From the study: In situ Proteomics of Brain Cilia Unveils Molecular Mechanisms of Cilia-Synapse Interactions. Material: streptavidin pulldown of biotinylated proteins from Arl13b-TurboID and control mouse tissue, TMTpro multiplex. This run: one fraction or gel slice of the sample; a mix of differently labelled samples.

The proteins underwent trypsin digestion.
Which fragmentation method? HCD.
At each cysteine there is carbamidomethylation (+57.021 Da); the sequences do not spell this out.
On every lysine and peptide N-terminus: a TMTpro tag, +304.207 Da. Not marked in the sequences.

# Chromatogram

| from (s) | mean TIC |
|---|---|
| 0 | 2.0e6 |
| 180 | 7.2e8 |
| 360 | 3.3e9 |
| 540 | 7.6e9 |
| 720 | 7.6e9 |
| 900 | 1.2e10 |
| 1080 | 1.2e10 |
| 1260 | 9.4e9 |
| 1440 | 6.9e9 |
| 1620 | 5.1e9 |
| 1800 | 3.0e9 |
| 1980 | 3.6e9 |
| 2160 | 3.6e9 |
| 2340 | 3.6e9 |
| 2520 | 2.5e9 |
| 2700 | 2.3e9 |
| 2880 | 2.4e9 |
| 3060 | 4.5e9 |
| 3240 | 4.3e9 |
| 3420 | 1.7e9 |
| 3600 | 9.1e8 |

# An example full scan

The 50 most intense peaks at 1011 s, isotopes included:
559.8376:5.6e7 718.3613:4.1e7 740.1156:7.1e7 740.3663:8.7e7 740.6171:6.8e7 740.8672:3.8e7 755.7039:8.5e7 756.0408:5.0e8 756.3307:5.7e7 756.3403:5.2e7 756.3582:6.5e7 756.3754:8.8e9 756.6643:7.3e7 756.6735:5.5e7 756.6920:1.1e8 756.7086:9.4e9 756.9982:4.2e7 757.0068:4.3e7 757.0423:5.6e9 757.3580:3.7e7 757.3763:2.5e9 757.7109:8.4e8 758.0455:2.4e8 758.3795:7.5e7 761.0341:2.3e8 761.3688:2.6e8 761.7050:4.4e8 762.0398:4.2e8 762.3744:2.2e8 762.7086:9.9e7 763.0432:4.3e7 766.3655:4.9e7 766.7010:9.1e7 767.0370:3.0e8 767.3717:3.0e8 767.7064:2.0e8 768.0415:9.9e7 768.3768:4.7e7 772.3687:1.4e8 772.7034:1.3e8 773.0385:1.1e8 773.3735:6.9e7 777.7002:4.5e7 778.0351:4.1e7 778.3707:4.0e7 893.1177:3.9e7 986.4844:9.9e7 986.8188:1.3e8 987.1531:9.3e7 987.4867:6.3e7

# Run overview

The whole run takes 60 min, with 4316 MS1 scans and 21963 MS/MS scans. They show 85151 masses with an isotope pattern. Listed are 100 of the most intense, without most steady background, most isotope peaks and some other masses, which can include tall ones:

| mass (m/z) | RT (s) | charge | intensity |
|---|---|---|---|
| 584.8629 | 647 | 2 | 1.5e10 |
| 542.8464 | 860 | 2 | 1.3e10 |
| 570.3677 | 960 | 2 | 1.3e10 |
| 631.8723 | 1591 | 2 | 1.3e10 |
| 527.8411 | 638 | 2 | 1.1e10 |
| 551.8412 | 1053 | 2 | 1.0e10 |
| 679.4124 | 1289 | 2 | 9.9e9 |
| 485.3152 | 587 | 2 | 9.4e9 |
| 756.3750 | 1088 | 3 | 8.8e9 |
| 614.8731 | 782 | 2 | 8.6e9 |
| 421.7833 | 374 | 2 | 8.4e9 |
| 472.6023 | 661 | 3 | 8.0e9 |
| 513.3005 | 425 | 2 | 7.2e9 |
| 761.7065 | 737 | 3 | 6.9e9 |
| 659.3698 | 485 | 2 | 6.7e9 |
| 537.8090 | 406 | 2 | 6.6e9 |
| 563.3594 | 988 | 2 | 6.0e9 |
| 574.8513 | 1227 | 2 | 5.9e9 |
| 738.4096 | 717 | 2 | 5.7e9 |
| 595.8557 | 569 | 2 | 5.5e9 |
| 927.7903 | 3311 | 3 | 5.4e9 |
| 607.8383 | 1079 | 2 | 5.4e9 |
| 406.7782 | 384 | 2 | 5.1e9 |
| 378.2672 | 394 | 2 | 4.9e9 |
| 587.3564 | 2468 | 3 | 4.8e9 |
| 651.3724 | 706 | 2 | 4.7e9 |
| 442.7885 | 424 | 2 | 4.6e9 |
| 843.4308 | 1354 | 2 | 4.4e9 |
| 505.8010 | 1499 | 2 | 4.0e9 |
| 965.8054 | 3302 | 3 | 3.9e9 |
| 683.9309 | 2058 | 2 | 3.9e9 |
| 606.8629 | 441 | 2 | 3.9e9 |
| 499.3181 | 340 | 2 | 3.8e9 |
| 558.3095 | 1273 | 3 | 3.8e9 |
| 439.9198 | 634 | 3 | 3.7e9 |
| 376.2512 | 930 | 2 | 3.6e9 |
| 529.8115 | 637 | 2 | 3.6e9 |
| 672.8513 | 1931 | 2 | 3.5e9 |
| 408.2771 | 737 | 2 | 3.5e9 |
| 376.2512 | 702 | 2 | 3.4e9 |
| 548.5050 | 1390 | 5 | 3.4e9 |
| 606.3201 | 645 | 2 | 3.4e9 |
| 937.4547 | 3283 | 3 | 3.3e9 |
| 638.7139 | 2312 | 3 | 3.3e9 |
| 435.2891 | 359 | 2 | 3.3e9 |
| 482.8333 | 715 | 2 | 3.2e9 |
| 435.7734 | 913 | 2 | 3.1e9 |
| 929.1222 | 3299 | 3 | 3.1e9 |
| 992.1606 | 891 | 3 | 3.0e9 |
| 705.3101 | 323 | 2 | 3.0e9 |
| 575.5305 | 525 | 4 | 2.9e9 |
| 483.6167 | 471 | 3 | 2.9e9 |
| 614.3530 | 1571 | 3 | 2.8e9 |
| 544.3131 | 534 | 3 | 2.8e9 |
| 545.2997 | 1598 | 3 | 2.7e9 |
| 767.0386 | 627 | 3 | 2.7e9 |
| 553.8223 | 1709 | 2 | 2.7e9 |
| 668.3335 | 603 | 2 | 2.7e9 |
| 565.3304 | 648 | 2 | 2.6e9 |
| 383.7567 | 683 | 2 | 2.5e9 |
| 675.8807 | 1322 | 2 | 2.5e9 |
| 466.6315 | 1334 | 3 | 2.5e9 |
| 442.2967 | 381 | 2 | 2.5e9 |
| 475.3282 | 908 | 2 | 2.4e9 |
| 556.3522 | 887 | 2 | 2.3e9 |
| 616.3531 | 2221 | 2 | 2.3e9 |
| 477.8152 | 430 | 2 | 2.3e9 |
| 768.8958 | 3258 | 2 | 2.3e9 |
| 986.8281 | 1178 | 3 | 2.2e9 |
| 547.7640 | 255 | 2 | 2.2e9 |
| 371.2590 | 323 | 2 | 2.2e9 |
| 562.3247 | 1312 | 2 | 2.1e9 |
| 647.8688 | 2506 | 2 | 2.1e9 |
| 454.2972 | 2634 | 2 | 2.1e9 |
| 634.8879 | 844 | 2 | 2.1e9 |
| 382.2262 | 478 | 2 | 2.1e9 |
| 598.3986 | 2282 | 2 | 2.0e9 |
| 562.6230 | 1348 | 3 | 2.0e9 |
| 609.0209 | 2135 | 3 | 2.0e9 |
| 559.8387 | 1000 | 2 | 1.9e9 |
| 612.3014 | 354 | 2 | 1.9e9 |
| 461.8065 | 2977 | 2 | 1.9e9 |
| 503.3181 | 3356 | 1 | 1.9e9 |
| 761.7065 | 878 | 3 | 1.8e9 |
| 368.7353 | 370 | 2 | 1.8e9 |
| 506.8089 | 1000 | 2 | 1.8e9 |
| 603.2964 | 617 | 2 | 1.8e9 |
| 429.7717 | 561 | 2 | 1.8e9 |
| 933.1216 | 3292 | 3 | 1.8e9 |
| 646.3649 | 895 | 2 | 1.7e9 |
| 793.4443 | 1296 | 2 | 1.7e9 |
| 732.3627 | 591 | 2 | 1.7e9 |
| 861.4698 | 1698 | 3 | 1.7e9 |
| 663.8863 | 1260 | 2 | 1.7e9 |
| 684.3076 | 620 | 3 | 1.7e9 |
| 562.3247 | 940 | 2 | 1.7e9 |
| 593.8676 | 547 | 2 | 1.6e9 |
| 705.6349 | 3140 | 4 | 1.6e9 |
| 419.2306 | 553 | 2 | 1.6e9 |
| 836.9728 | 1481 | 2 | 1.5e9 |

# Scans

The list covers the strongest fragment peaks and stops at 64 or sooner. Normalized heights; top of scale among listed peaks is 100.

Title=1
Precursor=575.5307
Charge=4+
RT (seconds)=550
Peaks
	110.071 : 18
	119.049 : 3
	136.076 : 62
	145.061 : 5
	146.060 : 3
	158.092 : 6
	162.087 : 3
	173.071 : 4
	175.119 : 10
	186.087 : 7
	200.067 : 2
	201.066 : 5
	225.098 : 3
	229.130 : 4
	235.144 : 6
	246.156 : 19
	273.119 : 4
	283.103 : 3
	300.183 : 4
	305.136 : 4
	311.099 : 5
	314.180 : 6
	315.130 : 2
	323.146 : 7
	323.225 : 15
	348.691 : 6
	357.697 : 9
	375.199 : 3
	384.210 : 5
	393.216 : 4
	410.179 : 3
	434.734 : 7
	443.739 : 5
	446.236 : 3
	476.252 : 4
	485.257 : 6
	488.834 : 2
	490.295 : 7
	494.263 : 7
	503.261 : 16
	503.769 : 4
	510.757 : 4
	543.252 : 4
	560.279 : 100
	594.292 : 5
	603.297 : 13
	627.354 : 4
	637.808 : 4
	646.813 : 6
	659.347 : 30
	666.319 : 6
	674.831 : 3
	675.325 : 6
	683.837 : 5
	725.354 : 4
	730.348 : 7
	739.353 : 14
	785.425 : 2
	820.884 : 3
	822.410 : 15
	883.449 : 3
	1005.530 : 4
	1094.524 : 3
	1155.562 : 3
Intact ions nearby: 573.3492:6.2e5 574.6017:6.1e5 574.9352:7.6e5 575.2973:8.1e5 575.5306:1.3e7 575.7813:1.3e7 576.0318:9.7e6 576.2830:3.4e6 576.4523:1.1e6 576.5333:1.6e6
Interpreted peaks:
y1 175.119
y2 246.156
y3 375.199
y4 446.236
y5 503.261
y6 560.279
y7 659.347
y8 822.410
y11 1094.524
b2 490.295
b3 627.354
b3^2 314.180
b4^2 357.697
b5 785.425
b5^2 393.216
b6^2 443.739
b7^2 494.263
b8^2 603.297
b9^2 646.813
b10^2 675.325
b11^2 739.353
b12^2 820.884
y1-NH3 158.092
y2-NH3 229.130
y6-NH3 543.252
b4-H2O^2 348.691
b5-H2O^2 384.210
b6-H2O^2 434.734
b7-H2O^2 485.257
b8-H2O^2 594.292
b9-H2O^2 637.808
b10-H2O^2 666.319
b11-H2O^2 730.348
internal SG 145.061
internal GQ 186.087
internal HS 225.098
internal SGQ 273.119
internal GGAE 315.130
immonium H 110.071
immonium Y 136.076
Putative peptide: NAHSATTW[Dioxidation]SGQYVGGAEAR (prob. 0.90)

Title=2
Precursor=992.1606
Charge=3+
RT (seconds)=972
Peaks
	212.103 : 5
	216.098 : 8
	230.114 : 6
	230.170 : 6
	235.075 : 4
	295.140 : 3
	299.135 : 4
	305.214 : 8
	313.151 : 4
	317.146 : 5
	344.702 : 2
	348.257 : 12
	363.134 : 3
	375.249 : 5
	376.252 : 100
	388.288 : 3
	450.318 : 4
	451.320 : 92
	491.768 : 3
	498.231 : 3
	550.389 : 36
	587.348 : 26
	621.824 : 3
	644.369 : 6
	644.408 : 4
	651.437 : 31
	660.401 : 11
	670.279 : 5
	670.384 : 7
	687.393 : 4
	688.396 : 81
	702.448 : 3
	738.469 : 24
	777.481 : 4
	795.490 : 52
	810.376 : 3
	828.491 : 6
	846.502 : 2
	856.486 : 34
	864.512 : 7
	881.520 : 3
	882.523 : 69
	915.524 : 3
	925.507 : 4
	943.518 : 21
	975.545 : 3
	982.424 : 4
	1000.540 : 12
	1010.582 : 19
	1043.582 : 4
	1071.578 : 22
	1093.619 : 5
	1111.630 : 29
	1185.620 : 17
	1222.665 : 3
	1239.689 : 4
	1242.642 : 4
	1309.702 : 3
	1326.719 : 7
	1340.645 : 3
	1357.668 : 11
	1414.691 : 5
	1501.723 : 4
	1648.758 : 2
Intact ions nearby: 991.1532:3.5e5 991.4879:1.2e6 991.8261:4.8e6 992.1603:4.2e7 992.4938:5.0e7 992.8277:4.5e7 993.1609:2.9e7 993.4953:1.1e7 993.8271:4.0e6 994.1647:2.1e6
Interpreted peaks:
y1 451.320
y2 550.389
y3 651.437
y4 738.469
y5 795.490
y6 882.523
y7 1010.582
y8 1111.630
y9 1239.689
y10 1326.719
b1 376.252
b3 587.348
b4 688.396
b6 856.486
b7 943.518
b8 1000.540
b9 1071.578
b10 1185.620
b11 1242.642
b12 1357.668
b13 1414.691
b14 1501.723
b15 1648.758
y5-H2O 777.481
y6-H2O 864.512
y8-H2O 1093.619
y9-NH3 1222.665
y10-NH3 1309.702
b4-H2O 670.384
b7-H2O 925.507
b12-NH3 1340.645
a1 348.257
a4 660.401
a6 828.491
a7 915.524
a9 1043.582
internal PN 212.103
internal NT 216.098
internal QT 230.114
internal SM[Oxidation] 235.075
internal PNT-H2O 295.140
internal SQT-H2O 299.135
internal PNT 313.151
internal SQT 317.146
internal M[Oxidation]SQ 363.134
internal PASGAN 498.231
tag ion 305.214
Putative peptide: APNTPASGANGDGSM[Oxidation]SQTQSGSTVK (prob. 0.99)

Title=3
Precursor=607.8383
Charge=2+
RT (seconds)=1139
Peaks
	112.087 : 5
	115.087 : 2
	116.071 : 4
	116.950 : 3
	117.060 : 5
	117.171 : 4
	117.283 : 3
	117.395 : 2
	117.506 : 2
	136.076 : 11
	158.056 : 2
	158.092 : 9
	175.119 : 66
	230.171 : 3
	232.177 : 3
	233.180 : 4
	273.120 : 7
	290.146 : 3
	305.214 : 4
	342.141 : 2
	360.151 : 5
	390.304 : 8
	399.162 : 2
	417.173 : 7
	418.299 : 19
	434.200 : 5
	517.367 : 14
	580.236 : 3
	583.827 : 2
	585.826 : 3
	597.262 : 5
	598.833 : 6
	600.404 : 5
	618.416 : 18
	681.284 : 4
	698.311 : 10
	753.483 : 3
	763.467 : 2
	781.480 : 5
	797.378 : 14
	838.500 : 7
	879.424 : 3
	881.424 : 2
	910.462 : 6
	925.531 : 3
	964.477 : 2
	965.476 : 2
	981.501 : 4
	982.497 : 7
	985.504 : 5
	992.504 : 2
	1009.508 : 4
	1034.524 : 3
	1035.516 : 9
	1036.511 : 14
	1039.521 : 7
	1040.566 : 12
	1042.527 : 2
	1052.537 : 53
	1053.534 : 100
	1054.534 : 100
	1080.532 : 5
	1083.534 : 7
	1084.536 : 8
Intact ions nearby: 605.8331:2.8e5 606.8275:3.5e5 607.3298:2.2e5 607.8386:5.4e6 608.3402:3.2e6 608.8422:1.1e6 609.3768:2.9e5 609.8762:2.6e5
Interpreted peaks:
y1 175.119
y2 290.146
y4 434.200
y5 597.262
y6 698.311
y7 797.378
b1 418.299
b2 517.367
b3 618.416
b4 781.480
b5 838.500
b6 925.531
b7 1040.566
y1-NH3 158.092
y2-NH3 273.120
y3-NH3 360.151
y4-NH3 417.173
y5-NH3 580.236
y6-NH3 681.284
b3-H2O 600.404
b4-H2O 763.467
a1 390.304
a4 753.483
precursor-H2O^2 598.833
immonium R-NH3 112.087
immonium Y 136.076
tag ion 305.214
Putative peptide: LVTYGSDR (prob. 0.99)

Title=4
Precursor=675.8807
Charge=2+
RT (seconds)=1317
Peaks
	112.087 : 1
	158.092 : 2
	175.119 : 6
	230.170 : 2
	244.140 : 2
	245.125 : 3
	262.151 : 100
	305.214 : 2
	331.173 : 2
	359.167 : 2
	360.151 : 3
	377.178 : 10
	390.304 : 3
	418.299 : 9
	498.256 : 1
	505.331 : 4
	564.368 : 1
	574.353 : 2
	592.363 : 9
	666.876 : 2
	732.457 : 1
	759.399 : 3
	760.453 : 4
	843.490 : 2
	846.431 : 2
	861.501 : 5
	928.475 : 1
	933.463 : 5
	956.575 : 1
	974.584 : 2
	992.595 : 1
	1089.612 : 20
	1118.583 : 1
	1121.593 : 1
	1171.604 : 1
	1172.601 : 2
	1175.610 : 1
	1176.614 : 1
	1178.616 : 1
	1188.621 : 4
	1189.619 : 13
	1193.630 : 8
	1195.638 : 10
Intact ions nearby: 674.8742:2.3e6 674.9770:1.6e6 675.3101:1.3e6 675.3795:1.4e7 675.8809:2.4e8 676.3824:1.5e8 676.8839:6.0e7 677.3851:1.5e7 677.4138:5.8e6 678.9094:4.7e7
Interpreted peaks:
y1 175.119
y2 262.151
y3 377.178
y7 759.399
y8 846.431
y9 933.463
b1 418.299
b2 505.331
b3 592.363
b5 760.453
b6 861.501
b7 974.584
b8 1089.612
y1-NH3 158.092
y2-H2O 244.140
y2-NH3 245.125
y3-H2O 359.167
y3-NH3 360.151
b3-H2O 574.353
b6-H2O 843.490
b7-H2O 956.575
a1 390.304
a3 564.368
a5 732.457
precursor-H2O^2 666.876
internal PATLN[Deamidated] 498.256
immonium R-NH3 112.087
tag ion 305.214
Putative peptide: LSSPATLN[Deamidated]SR (prob. 0.99)

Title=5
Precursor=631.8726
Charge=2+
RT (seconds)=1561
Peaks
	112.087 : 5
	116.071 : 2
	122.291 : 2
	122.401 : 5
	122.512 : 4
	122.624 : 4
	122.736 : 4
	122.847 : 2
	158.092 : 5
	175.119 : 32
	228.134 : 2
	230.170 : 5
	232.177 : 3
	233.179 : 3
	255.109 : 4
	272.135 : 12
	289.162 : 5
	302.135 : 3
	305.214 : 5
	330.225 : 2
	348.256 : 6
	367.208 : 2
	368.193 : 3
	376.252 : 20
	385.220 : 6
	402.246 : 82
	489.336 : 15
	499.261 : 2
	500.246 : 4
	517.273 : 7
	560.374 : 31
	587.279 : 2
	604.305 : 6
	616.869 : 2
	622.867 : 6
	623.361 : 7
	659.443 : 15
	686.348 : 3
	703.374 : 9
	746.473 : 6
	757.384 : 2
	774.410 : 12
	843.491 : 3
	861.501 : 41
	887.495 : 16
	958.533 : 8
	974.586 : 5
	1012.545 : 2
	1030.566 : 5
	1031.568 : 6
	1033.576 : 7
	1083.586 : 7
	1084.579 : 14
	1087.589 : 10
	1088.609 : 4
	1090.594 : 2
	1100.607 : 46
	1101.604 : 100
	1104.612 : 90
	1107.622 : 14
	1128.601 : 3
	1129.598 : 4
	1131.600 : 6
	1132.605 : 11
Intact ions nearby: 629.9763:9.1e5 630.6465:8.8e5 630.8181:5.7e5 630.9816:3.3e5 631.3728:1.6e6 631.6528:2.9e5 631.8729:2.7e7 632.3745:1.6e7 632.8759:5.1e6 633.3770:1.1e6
Interpreted peaks:
y1 175.119
y2 289.162
y3 402.246
y4 517.273
y5 604.305
y6 703.374
y7 774.410
y8 887.495
b1 376.252
b2 489.336
b3 560.374
b4 659.443
b5 746.473
b6 861.501
b7 974.586
y1-NH3 158.092
y2-NH3 272.135
y3-NH3 385.220
y4-H2O 499.261
y4-NH3 500.246
y5-NH3 587.279
y6-NH3 686.348
y7-NH3 757.384
b6-H2O 843.491
a1 348.256
precursor-H2O^2 622.867
precursor-NH3^2 623.361
internal LN 228.134
internal VSD 302.135
immonium R-NH3 112.087
tag ion 305.214
Putative peptide: ALAVSDLNR (prob. 0.99)

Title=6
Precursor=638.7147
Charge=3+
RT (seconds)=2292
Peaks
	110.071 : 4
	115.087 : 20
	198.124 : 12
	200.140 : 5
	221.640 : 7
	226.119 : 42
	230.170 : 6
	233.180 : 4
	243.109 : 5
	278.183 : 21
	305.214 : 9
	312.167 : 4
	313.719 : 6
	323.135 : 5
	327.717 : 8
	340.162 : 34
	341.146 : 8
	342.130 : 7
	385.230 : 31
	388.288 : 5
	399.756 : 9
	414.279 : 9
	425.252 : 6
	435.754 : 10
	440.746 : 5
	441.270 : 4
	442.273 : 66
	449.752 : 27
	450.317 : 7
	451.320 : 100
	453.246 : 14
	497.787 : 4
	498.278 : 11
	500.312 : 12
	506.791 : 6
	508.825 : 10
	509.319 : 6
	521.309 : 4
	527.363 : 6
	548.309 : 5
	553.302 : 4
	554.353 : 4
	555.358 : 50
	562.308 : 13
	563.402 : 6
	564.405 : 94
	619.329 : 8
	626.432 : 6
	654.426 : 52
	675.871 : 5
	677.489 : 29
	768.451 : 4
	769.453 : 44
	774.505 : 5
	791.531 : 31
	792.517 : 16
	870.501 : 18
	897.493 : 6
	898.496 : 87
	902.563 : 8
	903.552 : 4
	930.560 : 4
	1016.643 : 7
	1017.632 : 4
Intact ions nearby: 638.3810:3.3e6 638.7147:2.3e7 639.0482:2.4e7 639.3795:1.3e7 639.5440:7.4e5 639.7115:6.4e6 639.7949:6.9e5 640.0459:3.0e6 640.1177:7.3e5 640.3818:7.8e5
Interpreted peaks:
y1 451.320
y2 564.405
y3 677.489
y4 791.531
y6 1016.643
y6^2 508.825
b1 442.273
b1^2 221.640
b2 555.358
b2^2 278.183
b3 654.426
b3^2 327.717
b4 769.453
b4^2 385.230
b5 898.496
b5^2 449.752
b6^2 498.278
b7^2 562.308
b8^2 619.329
b9^2 675.871
y4-NH3 774.505
y5-NH3 902.563
y6-NH3^2 500.312
b5-H2O^2 440.746
b7-H2O^2 553.302
a1 414.279
a2 527.363
a3 626.432
a5 870.501
internal PQ-CO 198.124
internal PQ 226.119
internal QN 243.109
internal PQN 340.162
internal DEP 342.130
internal PQNL 453.246
immonium H 110.071
tag ion 305.214
Putative peptide: HLVDEPQNLIK (prob. 0.99)

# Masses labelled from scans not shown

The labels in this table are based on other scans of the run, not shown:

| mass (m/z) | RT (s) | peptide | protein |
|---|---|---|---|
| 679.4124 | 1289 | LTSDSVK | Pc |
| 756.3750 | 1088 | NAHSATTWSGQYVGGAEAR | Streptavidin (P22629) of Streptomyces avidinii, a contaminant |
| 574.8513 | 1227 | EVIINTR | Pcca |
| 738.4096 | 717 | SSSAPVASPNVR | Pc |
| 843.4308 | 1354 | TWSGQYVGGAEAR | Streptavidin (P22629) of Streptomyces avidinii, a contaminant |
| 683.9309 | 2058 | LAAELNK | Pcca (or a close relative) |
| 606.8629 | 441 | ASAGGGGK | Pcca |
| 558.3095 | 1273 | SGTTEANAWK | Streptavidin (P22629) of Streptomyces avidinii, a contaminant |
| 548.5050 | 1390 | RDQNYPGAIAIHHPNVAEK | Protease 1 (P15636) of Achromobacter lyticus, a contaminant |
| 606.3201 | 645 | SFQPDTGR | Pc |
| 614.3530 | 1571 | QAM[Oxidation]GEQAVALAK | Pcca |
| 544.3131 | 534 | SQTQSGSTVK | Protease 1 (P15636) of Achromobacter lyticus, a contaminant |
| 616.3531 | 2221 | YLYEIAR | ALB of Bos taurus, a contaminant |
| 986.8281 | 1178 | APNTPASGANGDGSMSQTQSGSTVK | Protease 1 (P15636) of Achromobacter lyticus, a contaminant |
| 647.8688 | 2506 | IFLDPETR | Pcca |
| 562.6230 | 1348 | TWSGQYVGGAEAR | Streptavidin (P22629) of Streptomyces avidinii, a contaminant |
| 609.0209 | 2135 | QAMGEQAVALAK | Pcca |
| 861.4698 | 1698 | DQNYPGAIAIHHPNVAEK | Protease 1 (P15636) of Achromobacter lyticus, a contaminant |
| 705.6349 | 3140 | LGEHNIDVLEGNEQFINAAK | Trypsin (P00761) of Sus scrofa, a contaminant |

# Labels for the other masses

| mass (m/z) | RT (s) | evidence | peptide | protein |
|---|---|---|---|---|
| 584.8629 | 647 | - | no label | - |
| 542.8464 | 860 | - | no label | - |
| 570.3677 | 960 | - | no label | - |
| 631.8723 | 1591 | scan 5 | ALAVSDLNR | Pc |
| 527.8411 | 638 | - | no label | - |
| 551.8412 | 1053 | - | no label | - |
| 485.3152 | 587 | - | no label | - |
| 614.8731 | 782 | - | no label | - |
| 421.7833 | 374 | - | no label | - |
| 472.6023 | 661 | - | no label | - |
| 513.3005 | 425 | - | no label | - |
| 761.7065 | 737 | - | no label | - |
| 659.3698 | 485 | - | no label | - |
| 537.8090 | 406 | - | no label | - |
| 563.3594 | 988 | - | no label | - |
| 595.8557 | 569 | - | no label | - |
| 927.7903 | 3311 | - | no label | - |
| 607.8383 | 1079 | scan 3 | LVTYGSDR | Pcca |
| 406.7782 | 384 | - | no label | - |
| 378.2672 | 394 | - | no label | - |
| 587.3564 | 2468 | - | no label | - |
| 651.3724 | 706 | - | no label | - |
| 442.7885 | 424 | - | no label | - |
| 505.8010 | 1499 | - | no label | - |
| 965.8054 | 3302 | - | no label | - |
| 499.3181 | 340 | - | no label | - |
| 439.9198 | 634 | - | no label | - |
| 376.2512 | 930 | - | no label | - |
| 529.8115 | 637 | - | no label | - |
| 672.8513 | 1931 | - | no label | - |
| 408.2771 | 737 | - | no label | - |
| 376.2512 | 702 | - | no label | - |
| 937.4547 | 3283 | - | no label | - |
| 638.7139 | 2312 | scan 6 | HLVDEPQNLIK | ALB of Bos taurus, a contaminant |
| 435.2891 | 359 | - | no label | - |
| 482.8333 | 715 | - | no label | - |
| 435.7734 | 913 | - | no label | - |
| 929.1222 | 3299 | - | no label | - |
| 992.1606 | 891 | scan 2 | APNTPASGANGDGSM[Oxidation]SQTQSGSTVK | Protease 1 (P15636) of Achromobacter lyticus, a contaminant |
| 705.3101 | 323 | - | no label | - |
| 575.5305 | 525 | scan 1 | NAHSATTW[Dioxidation]SGQYVGGAEAR | Streptavidin (P22629) of Streptomyces avidinii, a contaminant |
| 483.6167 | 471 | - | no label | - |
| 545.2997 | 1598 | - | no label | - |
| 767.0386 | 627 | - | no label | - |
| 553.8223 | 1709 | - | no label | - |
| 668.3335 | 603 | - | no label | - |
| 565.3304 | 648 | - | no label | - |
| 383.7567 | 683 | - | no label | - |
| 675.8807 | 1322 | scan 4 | LSSPATLN[Deamidated]SR | Trypsin (P00761) of Sus scrofa, a contaminant |
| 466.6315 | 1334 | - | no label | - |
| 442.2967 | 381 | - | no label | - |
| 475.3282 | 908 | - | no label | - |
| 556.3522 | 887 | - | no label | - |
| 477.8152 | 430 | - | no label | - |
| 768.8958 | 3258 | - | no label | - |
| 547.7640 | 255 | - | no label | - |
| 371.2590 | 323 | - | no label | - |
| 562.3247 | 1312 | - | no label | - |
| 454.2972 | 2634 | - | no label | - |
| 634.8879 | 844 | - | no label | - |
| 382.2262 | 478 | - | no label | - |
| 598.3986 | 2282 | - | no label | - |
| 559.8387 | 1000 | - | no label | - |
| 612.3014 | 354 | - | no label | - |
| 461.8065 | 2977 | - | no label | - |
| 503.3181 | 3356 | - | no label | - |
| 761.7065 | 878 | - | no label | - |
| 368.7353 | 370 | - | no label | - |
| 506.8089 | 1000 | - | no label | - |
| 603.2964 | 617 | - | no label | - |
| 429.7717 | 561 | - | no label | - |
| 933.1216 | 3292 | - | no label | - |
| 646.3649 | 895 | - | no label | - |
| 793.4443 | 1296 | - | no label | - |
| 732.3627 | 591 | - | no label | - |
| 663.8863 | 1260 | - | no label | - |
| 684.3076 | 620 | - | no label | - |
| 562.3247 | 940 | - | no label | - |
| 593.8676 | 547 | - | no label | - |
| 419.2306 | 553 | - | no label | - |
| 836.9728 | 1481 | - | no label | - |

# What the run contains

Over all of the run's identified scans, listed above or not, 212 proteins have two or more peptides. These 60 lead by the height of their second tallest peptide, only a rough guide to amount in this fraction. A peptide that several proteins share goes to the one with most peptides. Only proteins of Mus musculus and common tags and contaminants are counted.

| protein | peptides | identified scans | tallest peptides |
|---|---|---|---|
| Pyruvate carboxylase, mitochondrial (Pc, Q05920) | 94 | 187 | 1.3e10 9.9e9 5.7e9 |
| Propionyl-CoA carboxylase alpha chain, mitochondrial (Pcca, Q91ZA3) | 101 | 225 | 5.9e9 5.4e9 3.9e9 |
| Streptavidin (P22629, Streptomyces avidinii), a common contaminant | 31 | 372 | 8.8e9 4.4e9 3.8e9 |
| Protease 1 (P15636, Achromobacter lyticus), a common contaminant | 46 | 268 | 3.4e9 3.0e9 2.8e9 |
| Albumin (ALB, P02769, Bos taurus), a common contaminant | 38 | 61 | 3.3e9 2.5e9 2.3e9 |
| Trypsin (P00761, Sus scrofa), a common contaminant | 15 | 31 | 2.5e9 1.6e9 7.2e8 |
| Keratin, type I cytoskeletal 9 (KRT9, P35527, Homo sapiens), a common contaminant | 17 | 29 | 2.0e9 1.0e9 7.6e8 |
| Unconventional myosin-VI (Myo6, Q64331) | 40 | 49 | 7.5e8 5.1e8 3.8e8 |
| Alpha-1-antiproteinase (SERPINA1, P34955, Bos taurus), a common contaminant | 10 | 13 | 7.4e8 3.8e8 1.4e8 |
| Methylcrotonoyl-CoA carboxylase subunit alpha, mitochondrial (Mccc1, Q99MR8) | 28 | 35 | 4.6e8 1.9e8 1.8e8 |
| Alpha-enolase (Eno1, P17182) | 4 | 5 | 2.0e8 1.9e8 1.3e7 |
| Neural cell adhesion molecule 1 (Ncam1, P13595) | 12 | 14 | 2.0e8 1.7e8 1.6e8 |
| S-formylglutathione hydrolase (Esd, Q9R0P3) | 3 | 5 | 2.3e8 1.7e8 2.4e6 |
| Glyceraldehyde-3-phosphate dehydrogenase (Gapdh, P16858) | 8 | 8 | 3.1e8 1.6e8 1.2e8 |
| Collagen alpha-1(III) chain (Col3a1, P08121) | 18 | 29 | 1.5e8 1.4e8 1.2e8 |
| Keratin, type II cytoskeletal 1 (KRT1, P04264, Homo sapiens), a common contaminant | 22 | 34 | 1.2e8 1.1e8 5.4e7 |
| Serotransferrin (TF, Q29443, Bos taurus), a common contaminant | 11 | 13 | 1.1e8 1.1e8 8.3e7 |
| Elongation factor 1-alpha 1 (Eef1a1, P10126) | 7 | 7 | 1.9e8 1.1e8 7.6e7 |
| Collagen alpha-2(I) chain (Col1a2, Q01149) | 16 | 18 | 1.9e8 1.0e8 4.2e7 |
| Keratin, type I cytoskeletal 10 (KRT10, P13645, Homo sapiens), a common contaminant | 9 | 9 | 3.8e8 1.0e8 9.3e7 |
| Acetyl-CoA carboxylase 1 (Acaca, Q5SWU9) | 22 | 24 | 1.0e8 9.6e7 9.4e7 |
| Collagen alpha-1(I) chain (Col1a1, P11087) | 20 | 31 | 2.4e8 8.3e7 6.4e7 |
| Thioredoxin (Txn, P10639) | 5 | 5 | 9.5e7 8.1e7 2.4e7 |
| Malate dehydrogenase, cytoplasmic (Mdh1, P14152) | 5 | 5 | 1.1e8 7.0e7 2.3e7 |
| Acyl-coenzyme A synthetase ACSM2, mitochondrial (Acsm2, Q8K0L3) | 4 | 5 | 9.2e7 6.4e7 9.0e6 |
| Histone H2B type 1-C/E/G (H2bc4, Q6ZWY9) (or a close relative) | 2 | 2 | 1.4e8 5.3e7 |
| Alpha-2-macroglobulin (A2M, Q7SIH1, Bos taurus), a common contaminant | 5 | 5 | 8.3e7 5.1e7 5.1e6 |
| Actin, cytoplasmic 2 (Actg1, P63260) (or a close relative) | 7 | 9 | 6.6e7 4.6e7 3.3e7 |
| Sterol carrier protein 2 (Scp2, P32020) | 2 | 3 | 7.3e7 4.6e7 |
| Aldo-keto reductase family 1 member A1 (Akr1a1, Q9JII6) | 4 | 4 | 7.9e7 4.4e7 8.6e6 |
| Alpha-2-HS-glycoprotein (AHSG, P12763, Bos taurus), a common contaminant | 6 | 7 | 4.9e8 4.3e7 1.7e7 |
| ATP synthase F(1) complex subunit alpha, mitochondrial (Atp5f1a, Q03265) | 9 | 9 | 7.8e7 4.2e7 3.2e7 |
| Albumin (Alb, P07724) | 7 | 8 | 6.4e7 4.0e7 2.4e7 |
| Bifunctional ligase/repressor BirA (birA, P06709, Escherichia coli), a common contaminant | 2 | 2 | 7.7e7 3.7e7 |
| Cytoplasmic aconitate hydratase (Aco1, P28271) | 4 | 5 | 5.5e8 3.6e7 1.6e7 |
| Hemoglobin subunit beta-1 (Hbb-b1, P02088) (or a close relative) | 3 | 3 | 1.3e8 3.6e7 9.5e6 |
| Acetyl-CoA carboxylase 2 (Acacb, E9Q4Z2) | 6 | 7 | 9.9e7 3.5e7 2.0e7 |
| Keratin, type II cytoskeletal 2 epidermal (KRT2, P35908, Homo sapiens), a common contaminant | 14 | 15 | 3.1e8 3.4e7 3.2e7 |
| Clathrin heavy chain 1 (Cltc, Q68FD5) | 9 | 9 | 5.1e7 3.3e7 2.5e7 |
| Spectrin beta chain, non-erythrocytic 1 (Sptbn1, Q62261) | 6 | 6 | 7.0e7 3.3e7 1.5e7 |
| 2-oxoglutarate dehydrogenase complex component E1 (Ogdh, Q60597) | 8 | 8 | 4.1e7 3.2e7 2.6e7 |
| Carbonyl reductase [NADPH] 1 (Cbr1, P48758) | 5 | 6 | 5.7e7 2.7e7 2.0e7 |
| Keratin, type II cytoskeletal 5 (KRT5, P13647, Homo sapiens), a common contaminant | 7 | 8 | 3.1e7 2.6e7 1.9e7 |
| Glycerol-3-phosphate dehydrogenase [NAD(+)], cytoplasmic (Gpd1, P13707) | 5 | 5 | 6.4e7 2.6e7 1.6e7 |
| Keratin, type I cytoskeletal 14 (Krt14, Q61781), a common contaminant | 7 | 8 | 4.6e7 2.5e7 6.6e6 |
| AHNAK nucleoprotein (Ahnak, E9Q616) | 26 | 30 | 1.1e8 2.2e7 2.0e7 |
| Transgelin-2 (Tagln2, Q9WVA4) | 4 | 4 | 3.6e7 2.2e7 3.2e6 |
| Cytosol aminopeptidase (Lap3, Q9CPY7) | 4 | 5 | 2.1e7 2.1e7 4.4e6 |
| Argininosuccinate synthase (Ass1, P16460) | 4 | 4 | 1.7e8 1.9e7 4.6e6 |
| Antithrombin-III (SERPINC1, P41361, Bos taurus), a common contaminant | 2 | 2 | 2.1e7 1.9e7 |
| Acyl-coenzyme A thioesterase 1 (Acot1, O55137) | 6 | 6 | 2.9e7 1.8e7 1.5e7 |
| T-complex protein 1 subunit theta (Cct8, P42932) | 6 | 6 | 2.8e7 1.8e7 5.3e6 |
| Microtubule-associated protein 2 (Map2, P20357) | 4 | 4 | 2.8e7 1.8e7 3.4e6 |
| Myelin basic protein (Mbp, P04370) | 3 | 3 | 2.4e7 1.8e7 0 |
| Fructose-1,6-bisphosphatase 1 (Fbp1, Q9QXD6) | 6 | 8 | 2.8e7 1.6e7 1.0e7 |
| Peroxisomal bifunctional enzyme (Ehhadh, Q9DBM2) | 6 | 7 | 1.4e8 1.4e7 5.3e6 |
| Succinyl-CoA:3-ketoacid coenzyme A transferase 1, mitochondrial (Oxct1, Q9D0K2) | 3 | 3 | 3.8e7 1.4e7 2.8e6 |
| Na(+)/H(+) exchange regulatory cofactor NHE-RF3 (Pdzk1, Q9JIL4) | 4 | 4 | 1.9e7 1.3e7 3.6e6 |
| Long-chain specific acyl-CoA dehydrogenase, mitochondrial (Acadl, P51174) | 3 | 3 | 1.6e7 1.3e7 3.1e6 |
| Nucleoside diphosphate kinase B (Nme2, Q01768) | 3 | 3 | 1.4e7 1.3e7 1.3e6 |